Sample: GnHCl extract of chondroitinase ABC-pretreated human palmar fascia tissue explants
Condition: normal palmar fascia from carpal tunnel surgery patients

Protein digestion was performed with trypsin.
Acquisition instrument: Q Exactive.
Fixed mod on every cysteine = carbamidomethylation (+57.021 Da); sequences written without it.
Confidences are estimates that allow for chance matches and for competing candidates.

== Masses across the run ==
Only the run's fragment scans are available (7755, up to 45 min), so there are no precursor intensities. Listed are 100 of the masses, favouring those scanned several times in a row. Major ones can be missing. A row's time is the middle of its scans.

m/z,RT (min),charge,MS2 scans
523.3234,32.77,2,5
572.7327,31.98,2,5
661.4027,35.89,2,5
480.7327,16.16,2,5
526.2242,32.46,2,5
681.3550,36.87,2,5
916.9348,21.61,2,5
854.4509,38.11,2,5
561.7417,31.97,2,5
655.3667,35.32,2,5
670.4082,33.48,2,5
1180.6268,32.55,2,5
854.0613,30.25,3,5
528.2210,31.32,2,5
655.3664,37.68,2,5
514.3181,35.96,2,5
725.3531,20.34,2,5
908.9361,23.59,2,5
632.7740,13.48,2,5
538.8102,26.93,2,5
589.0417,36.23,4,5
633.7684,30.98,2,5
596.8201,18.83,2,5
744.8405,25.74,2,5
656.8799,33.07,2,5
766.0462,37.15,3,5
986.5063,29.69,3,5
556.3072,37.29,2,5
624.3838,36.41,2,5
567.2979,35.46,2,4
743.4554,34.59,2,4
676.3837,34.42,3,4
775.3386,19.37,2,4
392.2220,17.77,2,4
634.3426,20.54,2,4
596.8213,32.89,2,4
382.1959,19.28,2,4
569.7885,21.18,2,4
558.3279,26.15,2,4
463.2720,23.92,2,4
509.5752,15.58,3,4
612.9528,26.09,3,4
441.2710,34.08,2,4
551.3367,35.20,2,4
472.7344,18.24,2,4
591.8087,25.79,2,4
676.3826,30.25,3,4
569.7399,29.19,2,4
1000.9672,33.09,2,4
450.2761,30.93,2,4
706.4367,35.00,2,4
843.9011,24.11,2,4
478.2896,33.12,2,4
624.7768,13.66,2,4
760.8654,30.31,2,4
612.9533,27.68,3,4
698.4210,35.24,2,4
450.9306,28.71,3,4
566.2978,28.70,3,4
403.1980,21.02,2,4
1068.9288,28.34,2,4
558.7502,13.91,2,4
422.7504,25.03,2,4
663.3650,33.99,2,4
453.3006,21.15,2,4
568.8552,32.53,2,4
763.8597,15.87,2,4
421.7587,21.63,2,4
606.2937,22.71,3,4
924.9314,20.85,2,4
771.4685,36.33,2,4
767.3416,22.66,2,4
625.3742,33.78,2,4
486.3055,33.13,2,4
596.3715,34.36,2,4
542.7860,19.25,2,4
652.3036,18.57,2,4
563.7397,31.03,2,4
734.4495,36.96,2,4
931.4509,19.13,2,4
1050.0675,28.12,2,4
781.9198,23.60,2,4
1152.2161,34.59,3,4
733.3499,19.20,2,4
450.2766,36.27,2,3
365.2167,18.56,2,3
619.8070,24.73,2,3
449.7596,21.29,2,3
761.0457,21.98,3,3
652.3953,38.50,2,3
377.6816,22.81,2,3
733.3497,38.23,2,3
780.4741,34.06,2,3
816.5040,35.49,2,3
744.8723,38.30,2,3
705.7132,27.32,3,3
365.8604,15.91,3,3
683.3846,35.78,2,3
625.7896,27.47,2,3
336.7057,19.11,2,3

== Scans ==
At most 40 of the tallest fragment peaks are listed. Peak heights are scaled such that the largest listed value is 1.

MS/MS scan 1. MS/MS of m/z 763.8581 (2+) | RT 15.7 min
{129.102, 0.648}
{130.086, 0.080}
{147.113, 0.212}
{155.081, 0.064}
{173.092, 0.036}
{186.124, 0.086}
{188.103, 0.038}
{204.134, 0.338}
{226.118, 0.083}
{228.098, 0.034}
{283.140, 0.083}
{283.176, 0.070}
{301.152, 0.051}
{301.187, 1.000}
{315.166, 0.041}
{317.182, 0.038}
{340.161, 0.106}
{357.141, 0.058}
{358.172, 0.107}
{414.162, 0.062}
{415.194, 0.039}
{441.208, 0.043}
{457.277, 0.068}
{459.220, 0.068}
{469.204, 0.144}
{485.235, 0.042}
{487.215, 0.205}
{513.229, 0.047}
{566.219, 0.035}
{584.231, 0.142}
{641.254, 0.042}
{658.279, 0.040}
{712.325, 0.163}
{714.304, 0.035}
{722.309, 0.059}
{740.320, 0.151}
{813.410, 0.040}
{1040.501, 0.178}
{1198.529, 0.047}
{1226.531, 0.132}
Peptide call: GDKGEP[Oxidation]GGP[Oxidation]GADGVPGK (confidence 70%)
From: Collagen alpha-1(III) chain (COL3A1, P02461), if the peptide is right
Explained peaks: {"147.113": "y1", "204.134": "y2", "301.187": "y3", "457.277": "y5", "813.410": "y9", "1040.501": "y12", "301.152": "b3", "358.172": "b4", "487.215": "b5", "714.304": "b8", "1226.531": "b14", "129.102": "y1-H2O", "130.086": "y1-NH3", "186.124": "y2-H2O", "283.176": "y3-H2O", "283.140": "b3-H2O", "340.161": "b4-H2O", "469.204": "b5-H2O", "459.220": "a5", "1198.529": "a14", "155.081": "internal PG", "228.098": "internal P[Oxidation]GG", "315.166": "internal KGE", "357.141": "internal GEP[Oxidation]G", "414.162": "internal P[Oxidation]GADG", "513.229": "internal P[Oxidation]GADGV"}

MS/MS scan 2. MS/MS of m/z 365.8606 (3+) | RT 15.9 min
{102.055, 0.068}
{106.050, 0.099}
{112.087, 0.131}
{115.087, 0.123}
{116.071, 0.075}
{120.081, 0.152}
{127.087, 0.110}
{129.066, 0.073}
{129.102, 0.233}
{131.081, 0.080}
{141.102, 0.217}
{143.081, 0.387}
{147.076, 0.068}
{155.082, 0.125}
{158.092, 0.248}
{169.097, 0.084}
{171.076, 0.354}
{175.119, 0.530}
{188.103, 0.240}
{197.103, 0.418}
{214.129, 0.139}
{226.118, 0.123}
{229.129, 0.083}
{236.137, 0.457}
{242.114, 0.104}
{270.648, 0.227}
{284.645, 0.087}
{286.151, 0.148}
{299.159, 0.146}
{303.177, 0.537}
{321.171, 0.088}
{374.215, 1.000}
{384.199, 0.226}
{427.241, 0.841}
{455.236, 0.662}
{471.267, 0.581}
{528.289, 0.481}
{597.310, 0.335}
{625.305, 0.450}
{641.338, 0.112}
Peptide call: GRSGPPPGSQR (confidence 80%)
From: Protein NCBP2AS2 (NCBP2AS2, Q69YL0), if the peptide is right
Explained peaks: {"175.119": "y1", "303.177": "y2", "641.338": "y6", "321.171": "y6²⁺", "214.129": "b2", "455.236": "b5", "158.092": "y1-NH3", "286.151": "y2-NH3", "197.103": "b2-NH3", "427.241": "a5", "242.114": "internal SGP", "112.087": "imm. R-NH3"}

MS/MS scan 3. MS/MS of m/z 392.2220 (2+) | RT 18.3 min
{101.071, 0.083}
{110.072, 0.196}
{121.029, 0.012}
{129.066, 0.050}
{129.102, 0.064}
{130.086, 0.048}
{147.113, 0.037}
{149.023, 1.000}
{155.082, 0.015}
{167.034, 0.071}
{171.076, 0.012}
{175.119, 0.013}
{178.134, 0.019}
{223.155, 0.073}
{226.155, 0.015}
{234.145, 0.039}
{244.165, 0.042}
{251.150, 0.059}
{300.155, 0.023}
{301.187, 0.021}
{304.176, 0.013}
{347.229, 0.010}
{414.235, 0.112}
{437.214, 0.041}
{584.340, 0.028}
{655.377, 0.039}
Peptide call: HLADLSK (confidence 85%)
From: Enolase 1 (ENO1, P00924, Saccharomyces cerevisiae), a common contaminant
Explained peaks: {"147.113": "y1", "234.145": "y2", "347.229": "y3", "251.150": "b2", "437.214": "b4", "129.102": "y1-H2O", "130.086": "y1-NH3", "304.176": "b3-H2O", "223.155": "a2", "300.155": "internal LAD", "110.072": "imm. H"}

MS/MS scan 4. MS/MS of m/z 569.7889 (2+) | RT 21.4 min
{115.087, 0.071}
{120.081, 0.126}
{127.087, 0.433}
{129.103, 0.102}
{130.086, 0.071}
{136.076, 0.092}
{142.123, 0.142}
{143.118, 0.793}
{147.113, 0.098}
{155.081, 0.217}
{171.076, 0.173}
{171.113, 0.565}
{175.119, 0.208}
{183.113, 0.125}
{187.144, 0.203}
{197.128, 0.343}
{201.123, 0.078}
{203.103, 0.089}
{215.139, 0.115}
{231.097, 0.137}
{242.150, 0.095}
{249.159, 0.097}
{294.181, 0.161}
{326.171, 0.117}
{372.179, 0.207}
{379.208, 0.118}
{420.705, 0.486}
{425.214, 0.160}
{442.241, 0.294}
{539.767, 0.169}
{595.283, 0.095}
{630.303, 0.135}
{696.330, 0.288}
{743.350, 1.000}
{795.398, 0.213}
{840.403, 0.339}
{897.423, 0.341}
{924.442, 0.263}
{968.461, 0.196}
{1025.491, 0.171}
Peptide call: ITEVTSEGFR (confidence 99%)
From: Collagen alpha-1(XII) chain (COL12A1, Q99715)
Explained peaks: {"175.119": "y1", "379.208": "y3", "595.283": "y5", "696.330": "y6", "795.398": "y7", "924.442": "y8", "1025.491": "y9", "215.139": "b2", "197.128": "b2-H2O", "326.171": "b3-H2O", "187.144": "a2", "120.081": "imm. F"}

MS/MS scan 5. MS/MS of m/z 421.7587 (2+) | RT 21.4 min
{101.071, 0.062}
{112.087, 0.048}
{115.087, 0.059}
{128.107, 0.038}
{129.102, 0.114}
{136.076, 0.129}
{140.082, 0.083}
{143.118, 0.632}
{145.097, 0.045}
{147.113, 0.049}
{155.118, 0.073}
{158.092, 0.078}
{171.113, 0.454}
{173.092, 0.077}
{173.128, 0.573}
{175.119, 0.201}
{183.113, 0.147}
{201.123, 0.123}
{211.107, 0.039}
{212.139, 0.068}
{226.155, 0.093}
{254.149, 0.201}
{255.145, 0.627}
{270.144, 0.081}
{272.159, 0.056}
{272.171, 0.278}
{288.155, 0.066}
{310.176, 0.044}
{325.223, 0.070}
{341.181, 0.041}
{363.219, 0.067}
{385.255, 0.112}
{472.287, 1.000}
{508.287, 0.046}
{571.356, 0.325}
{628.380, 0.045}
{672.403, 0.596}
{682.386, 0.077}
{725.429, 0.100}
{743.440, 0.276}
Peptide call: VATVSLPR (confidence 99%)
From: Trypsin (P00761, Sus scrofa), a common contaminant
Explained peaks: {"175.119": "y1", "272.171": "y2", "385.255": "y3", "472.287": "y4", "672.403": "y6", "743.440": "y7", "171.113": "b2", "272.159": "b3", "158.092": "y1-NH3", "255.145": "y2-NH3", "725.429": "y7-H2O", "363.219": "y7-H2O²⁺", "254.149": "b3-H2O", "143.118": "a2", "145.097": "internal AT-CO", "173.092": "internal AT", "173.128": "internal TV-CO", "183.113": "internal TV-H2O", "201.123": "internal TV", "270.144": "internal TVS-H2O", "288.155": "internal TVS", "112.087": "imm. R-NH3"}

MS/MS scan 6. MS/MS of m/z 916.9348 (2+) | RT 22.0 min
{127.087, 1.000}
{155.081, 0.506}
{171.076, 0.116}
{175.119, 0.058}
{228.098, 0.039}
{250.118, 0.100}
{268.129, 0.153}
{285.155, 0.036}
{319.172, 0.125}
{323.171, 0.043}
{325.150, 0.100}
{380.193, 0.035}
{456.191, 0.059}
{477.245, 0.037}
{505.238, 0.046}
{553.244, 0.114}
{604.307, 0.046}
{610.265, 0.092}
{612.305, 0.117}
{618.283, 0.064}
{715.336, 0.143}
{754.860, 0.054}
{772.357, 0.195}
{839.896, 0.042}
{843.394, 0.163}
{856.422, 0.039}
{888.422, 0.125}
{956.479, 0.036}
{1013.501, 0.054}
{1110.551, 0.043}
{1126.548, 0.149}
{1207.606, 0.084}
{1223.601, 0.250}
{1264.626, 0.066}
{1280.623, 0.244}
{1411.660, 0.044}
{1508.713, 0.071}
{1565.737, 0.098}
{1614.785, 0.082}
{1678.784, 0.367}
Peptide call: GPP[Oxidation]GPMGPP[Oxidation]GLAGPP[Oxidation]GESGR (confidence 70%)
From: Collagen alpha-1(I) chain (COL1A1, P02452), if the peptide is right
Explained peaks: {"175.119": "y1", "319.172": "y3", "505.238": "y5", "618.283": "y6", "715.336": "y7", "772.357": "y8", "843.394": "y9", "956.479": "y10", "1013.501": "y11", "1126.548": "y12", "1223.601": "y13", "612.305": "y13²⁺", "1280.623": "y14", "1411.660": "y15", "1508.713": "y16", "754.860": "y16²⁺", "1565.737": "y17", "1678.784": "y18", "839.896": "y18²⁺", "888.422": "y19²⁺", "155.081": "b2", "268.129": "b3", "325.150": "b4", "553.244": "b6", "610.265": "b7", "250.118": "b3-H2O", "127.087": "a2", "171.076": "internal P[Oxidation]G", "456.191": "internal P[Oxidation]GPMG"}

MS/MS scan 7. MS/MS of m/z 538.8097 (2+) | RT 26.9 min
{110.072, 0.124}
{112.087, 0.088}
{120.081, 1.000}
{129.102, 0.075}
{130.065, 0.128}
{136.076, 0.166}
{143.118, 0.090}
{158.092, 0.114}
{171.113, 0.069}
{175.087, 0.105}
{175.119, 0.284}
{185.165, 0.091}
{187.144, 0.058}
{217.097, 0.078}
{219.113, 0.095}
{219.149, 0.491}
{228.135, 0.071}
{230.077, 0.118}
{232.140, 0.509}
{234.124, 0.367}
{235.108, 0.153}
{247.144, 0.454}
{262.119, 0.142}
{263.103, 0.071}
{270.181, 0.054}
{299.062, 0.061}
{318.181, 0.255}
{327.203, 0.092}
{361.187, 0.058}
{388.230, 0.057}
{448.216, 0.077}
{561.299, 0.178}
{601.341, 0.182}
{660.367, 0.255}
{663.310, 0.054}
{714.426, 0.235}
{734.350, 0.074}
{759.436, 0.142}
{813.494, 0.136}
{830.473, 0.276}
Peptide call: VFAVVITDGR (confidence 99%)
From: Collagen alpha-2(VI) chain (COL6A2, P12110)
Explained peaks: {"175.119": "y1", "232.140": "y2", "448.216": "y4", "561.299": "y5", "660.367": "y6", "759.436": "y7", "830.473": "y8", "247.144": "b2", "318.181": "b3", "158.092": "y1-NH3", "219.149": "a2", "143.118": "internal AV-CO", "171.113": "internal AV", "219.113": "internal FA", "270.181": "internal AVV", "112.087": "imm. R-NH3", "120.081": "imm. F"}

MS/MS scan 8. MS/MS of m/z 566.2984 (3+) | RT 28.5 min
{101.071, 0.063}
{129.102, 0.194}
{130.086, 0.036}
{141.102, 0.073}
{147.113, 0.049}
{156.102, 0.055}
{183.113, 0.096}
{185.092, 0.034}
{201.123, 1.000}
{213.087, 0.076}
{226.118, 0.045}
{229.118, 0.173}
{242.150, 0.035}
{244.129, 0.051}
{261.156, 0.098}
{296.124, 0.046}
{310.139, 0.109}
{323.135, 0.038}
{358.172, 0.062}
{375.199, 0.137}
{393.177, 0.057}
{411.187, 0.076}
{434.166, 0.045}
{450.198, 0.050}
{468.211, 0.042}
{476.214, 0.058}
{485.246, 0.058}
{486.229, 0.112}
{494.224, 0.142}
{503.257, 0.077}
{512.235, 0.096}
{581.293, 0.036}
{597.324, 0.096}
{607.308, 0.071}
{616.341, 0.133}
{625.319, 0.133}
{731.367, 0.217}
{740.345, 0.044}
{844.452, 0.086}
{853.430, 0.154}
Peptide call: DLPPDTTLLDLQNNK (confidence 99%)
From: Decorin (DCN, P07585)
Explained peaks: {"147.113": "y1", "261.156": "y2", "375.199": "y3", "503.257": "y4", "616.341": "y5", "731.367": "y6", "844.452": "y7", "229.118": "b2", "740.345": "b7", "853.430": "b8", "129.102": "y1-H2O", "130.086": "y1-NH3", "244.129": "y2-NH3", "358.172": "y3-NH3", "485.246": "y4-H2O", "486.229": "y4-NH3", "201.123": "a2", "185.092": "internal PD-CO", "213.087": "internal PD", "242.150": "internal LQ", "310.139": "internal PPD", "411.187": "internal PPDT", "512.235": "internal PPDTT", "625.319": "internal PPDTTL", "101.071": "imm. Q"}

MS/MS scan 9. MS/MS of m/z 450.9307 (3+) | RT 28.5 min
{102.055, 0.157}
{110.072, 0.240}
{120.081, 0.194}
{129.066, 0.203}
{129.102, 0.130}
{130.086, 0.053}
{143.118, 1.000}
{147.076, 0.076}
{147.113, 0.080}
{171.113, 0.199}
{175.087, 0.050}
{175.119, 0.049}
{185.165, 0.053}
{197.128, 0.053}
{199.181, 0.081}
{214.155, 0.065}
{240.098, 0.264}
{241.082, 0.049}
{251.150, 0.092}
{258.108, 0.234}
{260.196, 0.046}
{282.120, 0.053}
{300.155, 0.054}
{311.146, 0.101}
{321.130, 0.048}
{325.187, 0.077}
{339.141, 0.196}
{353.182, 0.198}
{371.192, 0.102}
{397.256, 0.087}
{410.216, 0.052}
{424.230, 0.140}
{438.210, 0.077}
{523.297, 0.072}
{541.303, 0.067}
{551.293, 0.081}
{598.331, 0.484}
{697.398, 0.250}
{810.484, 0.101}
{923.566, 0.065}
Peptide call: GLEQLLVGGSHLK (confidence 99%)
From: Collagen alpha-1(VI) chain (COL6A1, P12109)
Explained peaks: {"147.113": "y1", "260.196": "y2", "397.256": "y3", "598.331": "y6", "697.398": "y7", "923.566": "y9", "171.113": "b2", "300.155": "b3", "541.303": "b5", "129.102": "y1-H2O", "130.086": "y1-NH3", "143.118": "a2", "240.098": "internal EQ-H2O", "251.150": "internal HL", "258.108": "internal EQ", "282.120": "internal GSH", "339.141": "internal GGSH", "353.182": "internal LEQ-H2O", "371.192": "internal LEQ", "102.055": "imm. E", "110.072": "imm. H"}

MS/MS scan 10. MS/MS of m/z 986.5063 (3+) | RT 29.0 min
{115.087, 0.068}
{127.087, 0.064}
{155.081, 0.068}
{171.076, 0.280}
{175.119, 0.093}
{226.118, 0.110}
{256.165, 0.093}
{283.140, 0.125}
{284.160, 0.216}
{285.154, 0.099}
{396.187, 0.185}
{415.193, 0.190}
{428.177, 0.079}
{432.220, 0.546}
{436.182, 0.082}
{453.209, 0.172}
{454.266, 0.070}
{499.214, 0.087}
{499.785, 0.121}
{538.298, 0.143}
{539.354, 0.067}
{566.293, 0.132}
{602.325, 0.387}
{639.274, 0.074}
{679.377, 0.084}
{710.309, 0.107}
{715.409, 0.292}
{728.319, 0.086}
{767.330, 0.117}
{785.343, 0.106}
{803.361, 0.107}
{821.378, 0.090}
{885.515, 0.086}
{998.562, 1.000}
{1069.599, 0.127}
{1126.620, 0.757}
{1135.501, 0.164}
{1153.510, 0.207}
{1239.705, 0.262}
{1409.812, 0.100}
Peptide call: GPSGEAGTAGPP[Oxidation]GTP[Oxidation]GPQGLLGAP[Oxidation]GILGLP[Oxidation]GSR (confidence 65%)
From: Collagen alpha-2(I) chain (COL1A2, P08123), if the peptide is right
Explained peaks: {"175.119": "y1", "432.220": "y4", "602.325": "y6", "715.409": "y7", "885.515": "y9", "998.562": "y10", "499.785": "y10²⁺", "1069.599": "y11", "1126.620": "y12", "1239.705": "y13", "1409.812": "y15", "155.081": "b2", "428.177": "b5", "499.214": "b6", "728.319": "b9", "785.343": "b10", "1153.510": "b14", "415.193": "y4-NH3", "639.274": "b8-H2O", "710.309": "b9-H2O", "767.330": "b10-H2O", "1135.501": "b14-H2O", "127.087": "a2", "171.076": "internal P[Oxidation]G", "226.118": "internal PQ", "283.140": "internal GPQ", "284.160": "internal P[Oxidation]GI", "396.187": "internal P[Oxidation]GPQ", "453.209": "internal P[Oxidation]GPQG", "454.266": "internal P[Oxidation]GILG", "566.293": "internal P[Oxidation]GPQGL"}

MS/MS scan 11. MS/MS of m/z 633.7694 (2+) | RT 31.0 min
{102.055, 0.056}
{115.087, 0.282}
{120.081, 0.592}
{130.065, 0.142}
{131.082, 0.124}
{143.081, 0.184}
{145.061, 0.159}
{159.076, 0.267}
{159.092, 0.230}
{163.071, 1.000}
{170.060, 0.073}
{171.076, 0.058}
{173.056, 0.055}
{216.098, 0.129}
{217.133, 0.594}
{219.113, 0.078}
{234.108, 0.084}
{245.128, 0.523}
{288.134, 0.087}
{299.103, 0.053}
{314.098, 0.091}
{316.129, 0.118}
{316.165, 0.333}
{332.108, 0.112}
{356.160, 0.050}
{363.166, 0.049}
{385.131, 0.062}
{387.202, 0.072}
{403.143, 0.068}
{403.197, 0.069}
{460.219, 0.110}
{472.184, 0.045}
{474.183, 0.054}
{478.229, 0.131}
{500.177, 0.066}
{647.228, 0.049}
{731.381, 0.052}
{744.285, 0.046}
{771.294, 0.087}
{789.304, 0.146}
Peptide call: AADDTWEPFASG (confidence 85%)
From: Transthyretin (TTR, P02766)
Explained peaks: {"163.071": "y2", "234.108": "y3", "478.229": "y5", "143.081": "b2", "474.183": "b5", "789.304": "b7", "145.061": "y2-H2O", "216.098": "y3-H2O", "363.166": "y4-H2O", "460.219": "y5-H2O", "771.294": "b7-H2O", "115.087": "a2", "131.082": "internal AS-CO", "159.076": "internal AS", "217.133": "internal PF-CO", "219.113": "internal FA", "245.128": "internal PF", "288.134": "internal TW", "314.098": "internal DDT-H2O", "316.129": "internal WE", "316.165": "internal PFA", "332.108": "internal DDT", "403.143": "internal ADDT", "403.197": "internal PFAS", "102.055": "imm. E", "120.081": "imm. F", "159.092": "imm. W"}

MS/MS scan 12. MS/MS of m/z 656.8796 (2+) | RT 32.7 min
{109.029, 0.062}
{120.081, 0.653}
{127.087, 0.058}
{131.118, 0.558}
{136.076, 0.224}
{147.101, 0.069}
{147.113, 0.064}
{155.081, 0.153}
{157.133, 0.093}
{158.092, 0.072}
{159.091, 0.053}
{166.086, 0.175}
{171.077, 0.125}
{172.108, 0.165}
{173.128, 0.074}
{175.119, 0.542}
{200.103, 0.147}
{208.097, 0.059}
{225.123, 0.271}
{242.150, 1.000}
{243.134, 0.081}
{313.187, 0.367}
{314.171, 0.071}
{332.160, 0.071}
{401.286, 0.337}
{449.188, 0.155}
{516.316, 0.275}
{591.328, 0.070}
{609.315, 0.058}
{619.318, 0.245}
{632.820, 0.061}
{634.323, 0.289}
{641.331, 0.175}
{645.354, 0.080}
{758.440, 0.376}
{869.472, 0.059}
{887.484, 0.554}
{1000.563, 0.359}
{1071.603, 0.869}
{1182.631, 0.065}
Peptide call: IQAIELEDLLR (confidence 99%)
From: Biglycan (BGN, P21810)
Explained peaks: {"175.119": "y1", "401.286": "y3", "516.316": "y4", "645.354": "y5", "758.440": "y6", "887.484": "y7", "1000.563": "y8", "1071.603": "y9", "242.150": "b2", "313.187": "b3", "158.092": "y1-NH3", "869.472": "y7-H2O", "1182.631": "y10-NH3", "591.328": "y10-H2O²⁺", "225.123": "b2-NH3", "172.108": "internal QA-CO", "200.103": "internal QA", "243.134": "internal IE", "314.171": "internal AIE"}

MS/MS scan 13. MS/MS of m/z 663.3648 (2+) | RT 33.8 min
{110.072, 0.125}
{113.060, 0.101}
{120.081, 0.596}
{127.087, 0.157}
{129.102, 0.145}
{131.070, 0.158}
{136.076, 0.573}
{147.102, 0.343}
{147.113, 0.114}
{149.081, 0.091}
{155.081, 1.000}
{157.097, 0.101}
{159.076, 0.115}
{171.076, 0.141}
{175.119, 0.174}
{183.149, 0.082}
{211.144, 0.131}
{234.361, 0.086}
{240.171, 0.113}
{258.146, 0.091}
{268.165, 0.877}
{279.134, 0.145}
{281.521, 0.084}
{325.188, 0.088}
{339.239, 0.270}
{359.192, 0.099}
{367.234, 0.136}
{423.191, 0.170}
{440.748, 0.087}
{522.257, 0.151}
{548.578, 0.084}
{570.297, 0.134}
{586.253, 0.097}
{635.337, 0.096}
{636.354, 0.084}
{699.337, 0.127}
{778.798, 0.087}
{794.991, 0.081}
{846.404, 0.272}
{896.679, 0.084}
Peptide call: LPGLVFLYM[Oxidation]EK (confidence 99%)
From: Prolargin (PRELP, P51888)
Explained peaks: {"147.113": "y1", "423.191": "y3", "586.253": "y4", "699.337": "y5", "846.404": "y6", "211.144": "b2", "268.165": "b3", "129.102": "y1-H2O", "258.146": "y2-H2O", "359.192": "y3-CH4SO", "522.257": "y4-CH4SO", "635.337": "y5-CH4SO", "183.149": "a2", "240.171": "a3", "127.087": "internal PG-CO", "155.081": "internal PG", "367.234": "internal PGLV", "120.081": "imm. F", "136.076": "imm. Y"}

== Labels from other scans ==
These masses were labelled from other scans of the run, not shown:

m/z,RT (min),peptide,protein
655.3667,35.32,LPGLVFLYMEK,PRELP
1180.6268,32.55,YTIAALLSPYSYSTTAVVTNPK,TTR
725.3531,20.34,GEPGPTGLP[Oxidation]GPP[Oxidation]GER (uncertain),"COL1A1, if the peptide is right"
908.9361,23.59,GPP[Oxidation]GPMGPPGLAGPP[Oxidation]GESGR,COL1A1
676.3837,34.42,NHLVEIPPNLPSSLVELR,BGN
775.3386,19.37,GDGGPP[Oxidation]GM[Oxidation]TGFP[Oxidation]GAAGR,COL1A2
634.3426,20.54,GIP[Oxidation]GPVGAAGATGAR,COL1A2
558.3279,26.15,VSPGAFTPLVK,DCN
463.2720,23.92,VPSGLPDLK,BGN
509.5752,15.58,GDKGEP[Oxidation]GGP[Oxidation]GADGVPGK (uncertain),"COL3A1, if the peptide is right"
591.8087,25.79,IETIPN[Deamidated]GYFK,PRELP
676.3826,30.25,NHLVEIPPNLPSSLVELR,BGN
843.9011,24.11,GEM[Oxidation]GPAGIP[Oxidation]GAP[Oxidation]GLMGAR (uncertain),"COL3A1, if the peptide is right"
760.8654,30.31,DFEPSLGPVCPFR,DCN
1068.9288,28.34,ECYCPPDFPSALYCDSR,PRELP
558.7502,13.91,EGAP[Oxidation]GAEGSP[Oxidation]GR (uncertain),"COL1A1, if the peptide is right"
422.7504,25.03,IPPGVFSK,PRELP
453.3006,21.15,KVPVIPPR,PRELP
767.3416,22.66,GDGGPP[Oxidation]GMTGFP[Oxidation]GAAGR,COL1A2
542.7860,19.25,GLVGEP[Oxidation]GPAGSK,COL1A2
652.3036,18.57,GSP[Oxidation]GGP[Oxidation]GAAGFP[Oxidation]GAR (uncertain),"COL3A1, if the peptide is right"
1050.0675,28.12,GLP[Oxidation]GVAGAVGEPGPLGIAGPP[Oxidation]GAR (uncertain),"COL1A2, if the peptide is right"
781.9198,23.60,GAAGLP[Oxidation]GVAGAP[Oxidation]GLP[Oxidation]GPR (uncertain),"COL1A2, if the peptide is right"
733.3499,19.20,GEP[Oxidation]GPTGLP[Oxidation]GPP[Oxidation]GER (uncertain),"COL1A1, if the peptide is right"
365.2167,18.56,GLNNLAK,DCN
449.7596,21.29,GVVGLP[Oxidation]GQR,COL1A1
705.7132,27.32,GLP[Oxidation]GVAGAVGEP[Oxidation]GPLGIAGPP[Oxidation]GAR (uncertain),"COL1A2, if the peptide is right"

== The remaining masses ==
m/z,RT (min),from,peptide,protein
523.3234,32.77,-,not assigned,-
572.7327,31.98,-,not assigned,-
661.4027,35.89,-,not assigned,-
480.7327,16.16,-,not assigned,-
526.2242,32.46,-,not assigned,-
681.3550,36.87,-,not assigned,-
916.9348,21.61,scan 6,GPP[Oxidation]GPMGPP[Oxidation]GLAGPP[Oxidation]GESGR (uncertain),"COL1A1, if the peptide is right"
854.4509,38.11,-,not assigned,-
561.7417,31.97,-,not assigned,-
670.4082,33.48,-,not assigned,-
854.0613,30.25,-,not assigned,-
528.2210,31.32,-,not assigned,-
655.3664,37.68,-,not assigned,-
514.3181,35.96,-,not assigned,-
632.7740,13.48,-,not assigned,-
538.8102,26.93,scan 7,VFAVVITDGR,COL6A2
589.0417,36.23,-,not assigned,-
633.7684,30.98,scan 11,AADDTWEPFASG,TTR
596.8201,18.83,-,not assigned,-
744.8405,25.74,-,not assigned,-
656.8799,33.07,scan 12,IQAIELEDLLR,BGN
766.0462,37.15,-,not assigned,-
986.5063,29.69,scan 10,GPSGEAGTAGPP[Oxidation]GTP[Oxidation]GPQGLLGAP[Oxidation]GILGLP[Oxidation]GSR (uncertain),"COL1A2, if the peptide is right"
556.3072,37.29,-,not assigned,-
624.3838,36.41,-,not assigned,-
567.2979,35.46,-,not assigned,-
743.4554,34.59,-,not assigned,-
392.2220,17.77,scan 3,HLADLSK,"ENO1 of Saccharomyces cerevisiae, a contaminant"
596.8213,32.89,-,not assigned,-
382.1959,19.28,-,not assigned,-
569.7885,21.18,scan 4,ITEVTSEGFR,COL12A1
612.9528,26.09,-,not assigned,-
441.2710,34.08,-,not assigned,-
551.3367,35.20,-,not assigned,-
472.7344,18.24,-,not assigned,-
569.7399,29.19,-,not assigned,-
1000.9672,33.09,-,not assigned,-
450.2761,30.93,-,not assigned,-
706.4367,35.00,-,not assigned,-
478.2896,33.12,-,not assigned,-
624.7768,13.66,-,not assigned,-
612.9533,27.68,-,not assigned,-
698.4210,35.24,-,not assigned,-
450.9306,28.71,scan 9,GLEQLLVGGSHLK,COL6A1
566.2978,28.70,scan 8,DLPPDTTLLDLQNNK,DCN
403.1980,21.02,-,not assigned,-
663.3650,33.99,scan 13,LPGLVFLYM[Oxidation]EK,PRELP
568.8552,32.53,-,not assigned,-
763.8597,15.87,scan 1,GDKGEP[Oxidation]GGP[Oxidation]GADGVPGK (uncertain),"COL3A1, if the peptide is right"
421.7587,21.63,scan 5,VATVSLPR,"Trypsin (P00761) of Sus scrofa, a contaminant"
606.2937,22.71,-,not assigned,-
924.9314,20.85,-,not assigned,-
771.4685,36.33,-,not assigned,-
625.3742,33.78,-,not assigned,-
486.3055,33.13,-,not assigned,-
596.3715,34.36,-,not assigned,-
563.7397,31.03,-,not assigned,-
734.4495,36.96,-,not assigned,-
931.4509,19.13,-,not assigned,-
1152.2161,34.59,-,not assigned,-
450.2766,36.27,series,"likely an ethoxylated polymer, one of a series with steps of C2H4O",-
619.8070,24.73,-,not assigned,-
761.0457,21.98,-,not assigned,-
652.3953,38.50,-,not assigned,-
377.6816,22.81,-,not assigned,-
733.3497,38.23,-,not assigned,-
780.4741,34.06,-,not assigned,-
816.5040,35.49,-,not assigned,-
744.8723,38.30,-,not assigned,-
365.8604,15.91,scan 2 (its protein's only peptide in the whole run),GRSGPPPGSQR (uncertain),"NCBP2AS2, if the peptide is right (rests on one peptide)"
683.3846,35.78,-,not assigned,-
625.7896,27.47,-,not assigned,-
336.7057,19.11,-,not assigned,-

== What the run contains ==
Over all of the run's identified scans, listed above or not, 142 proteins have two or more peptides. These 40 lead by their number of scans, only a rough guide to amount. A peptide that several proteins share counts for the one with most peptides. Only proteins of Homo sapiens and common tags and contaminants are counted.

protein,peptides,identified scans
"Collagen alpha-2(I) chain (COL1A2, P08123)",57,231
"Collagen alpha-1(I) chain (COL1A1, P02452)",61,216
"Collagen alpha-3(VI) chain (COL6A3, P12111)",108,207
"Fibrillin-1 (FBN1, P35555)",73,139
"Collagen alpha-1(III) chain (COL3A1, P02461)",45,114
"Collagen alpha-1(XII) chain (COL12A1, Q99715)",74,92
"Collagen alpha-1(VI) chain (COL6A1, P12109)",39,86
"Biglycan (BGN, P21810)",19,79
"Prolargin (PRELP, P51888)",19,78
"Collagen alpha-2(VI) chain (COL6A2, P12110)",26,58
"Transthyretin (TTR, P02766)",22,51
"Fibronectin (FN1, P02751)",41,48
"Myosin-7 (MYH7, P12883)",41,47
"Decorin (DCN, P07585)",19,46
"Actin, cytoplasmic 2 (ACTG1, P63261)",18,36
"Keratin, type II cytoskeletal 1 (KRT1, P04264), a common contaminant",25,35
"Tenascin-X (TNXB, P22105)",32,34
"Cartilage intermediate layer protein 1 (CILP, O75339)",18,33
"Keratin, type I cytoskeletal 10 (KRT10, P13645), a common contaminant",24,30
"Fibromodulin (FMOD, Q06828)",12,30
"Basement membrane-specific heparan sulfate proteoglycan core protein (HSPG2, P98160)",26,26
"Cartilage oligomeric matrix protein (COMP, P49747)",20,25
"Lumican (LUM, P51884)",13,25
"Transforming growth factor-beta-induced protein ig-h3 (TGFBI, Q15582)",15,24
"Albumin (ALB, P02768)",20,20
"Tenascin (TNC, P24821)",19,20
"Apolipoprotein A-IV (APOA4, P06727)",19,19
"Keratin, type I cytoskeletal 9 (KRT9, P35527), a common contaminant",14,19
"Thrombospondin-4 (THBS4, P35443)",15,18
"Enolase 1 (ENO1, P00924, Saccharomyces cerevisiae), a common contaminant",14,18
"Clusterin (CLU, P10909)",15,17
"Cartilage intermediate layer protein 2 (CILP2, Q8IUL8)",14,17
"Annexin A2 (ANXA2, P07355)",13,16
"Vitronectin (VTN, P04004)",11,16
"Collagen alpha-2(V) chain (COL5A2, P05997)",13,15
"Keratin, type II cytoskeletal 2 epidermal (KRT2, P35908), a common contaminant",14,14
"Serum amyloid P-component (APCS, P02743)",9,14
"Hemoglobin subunit beta (HBB, P68871)",9,14
"Histone H2B type 1-D (H2BC5, P58876) (or a close relative)",6,14
"Vimentin (VIM, P08670)",13,13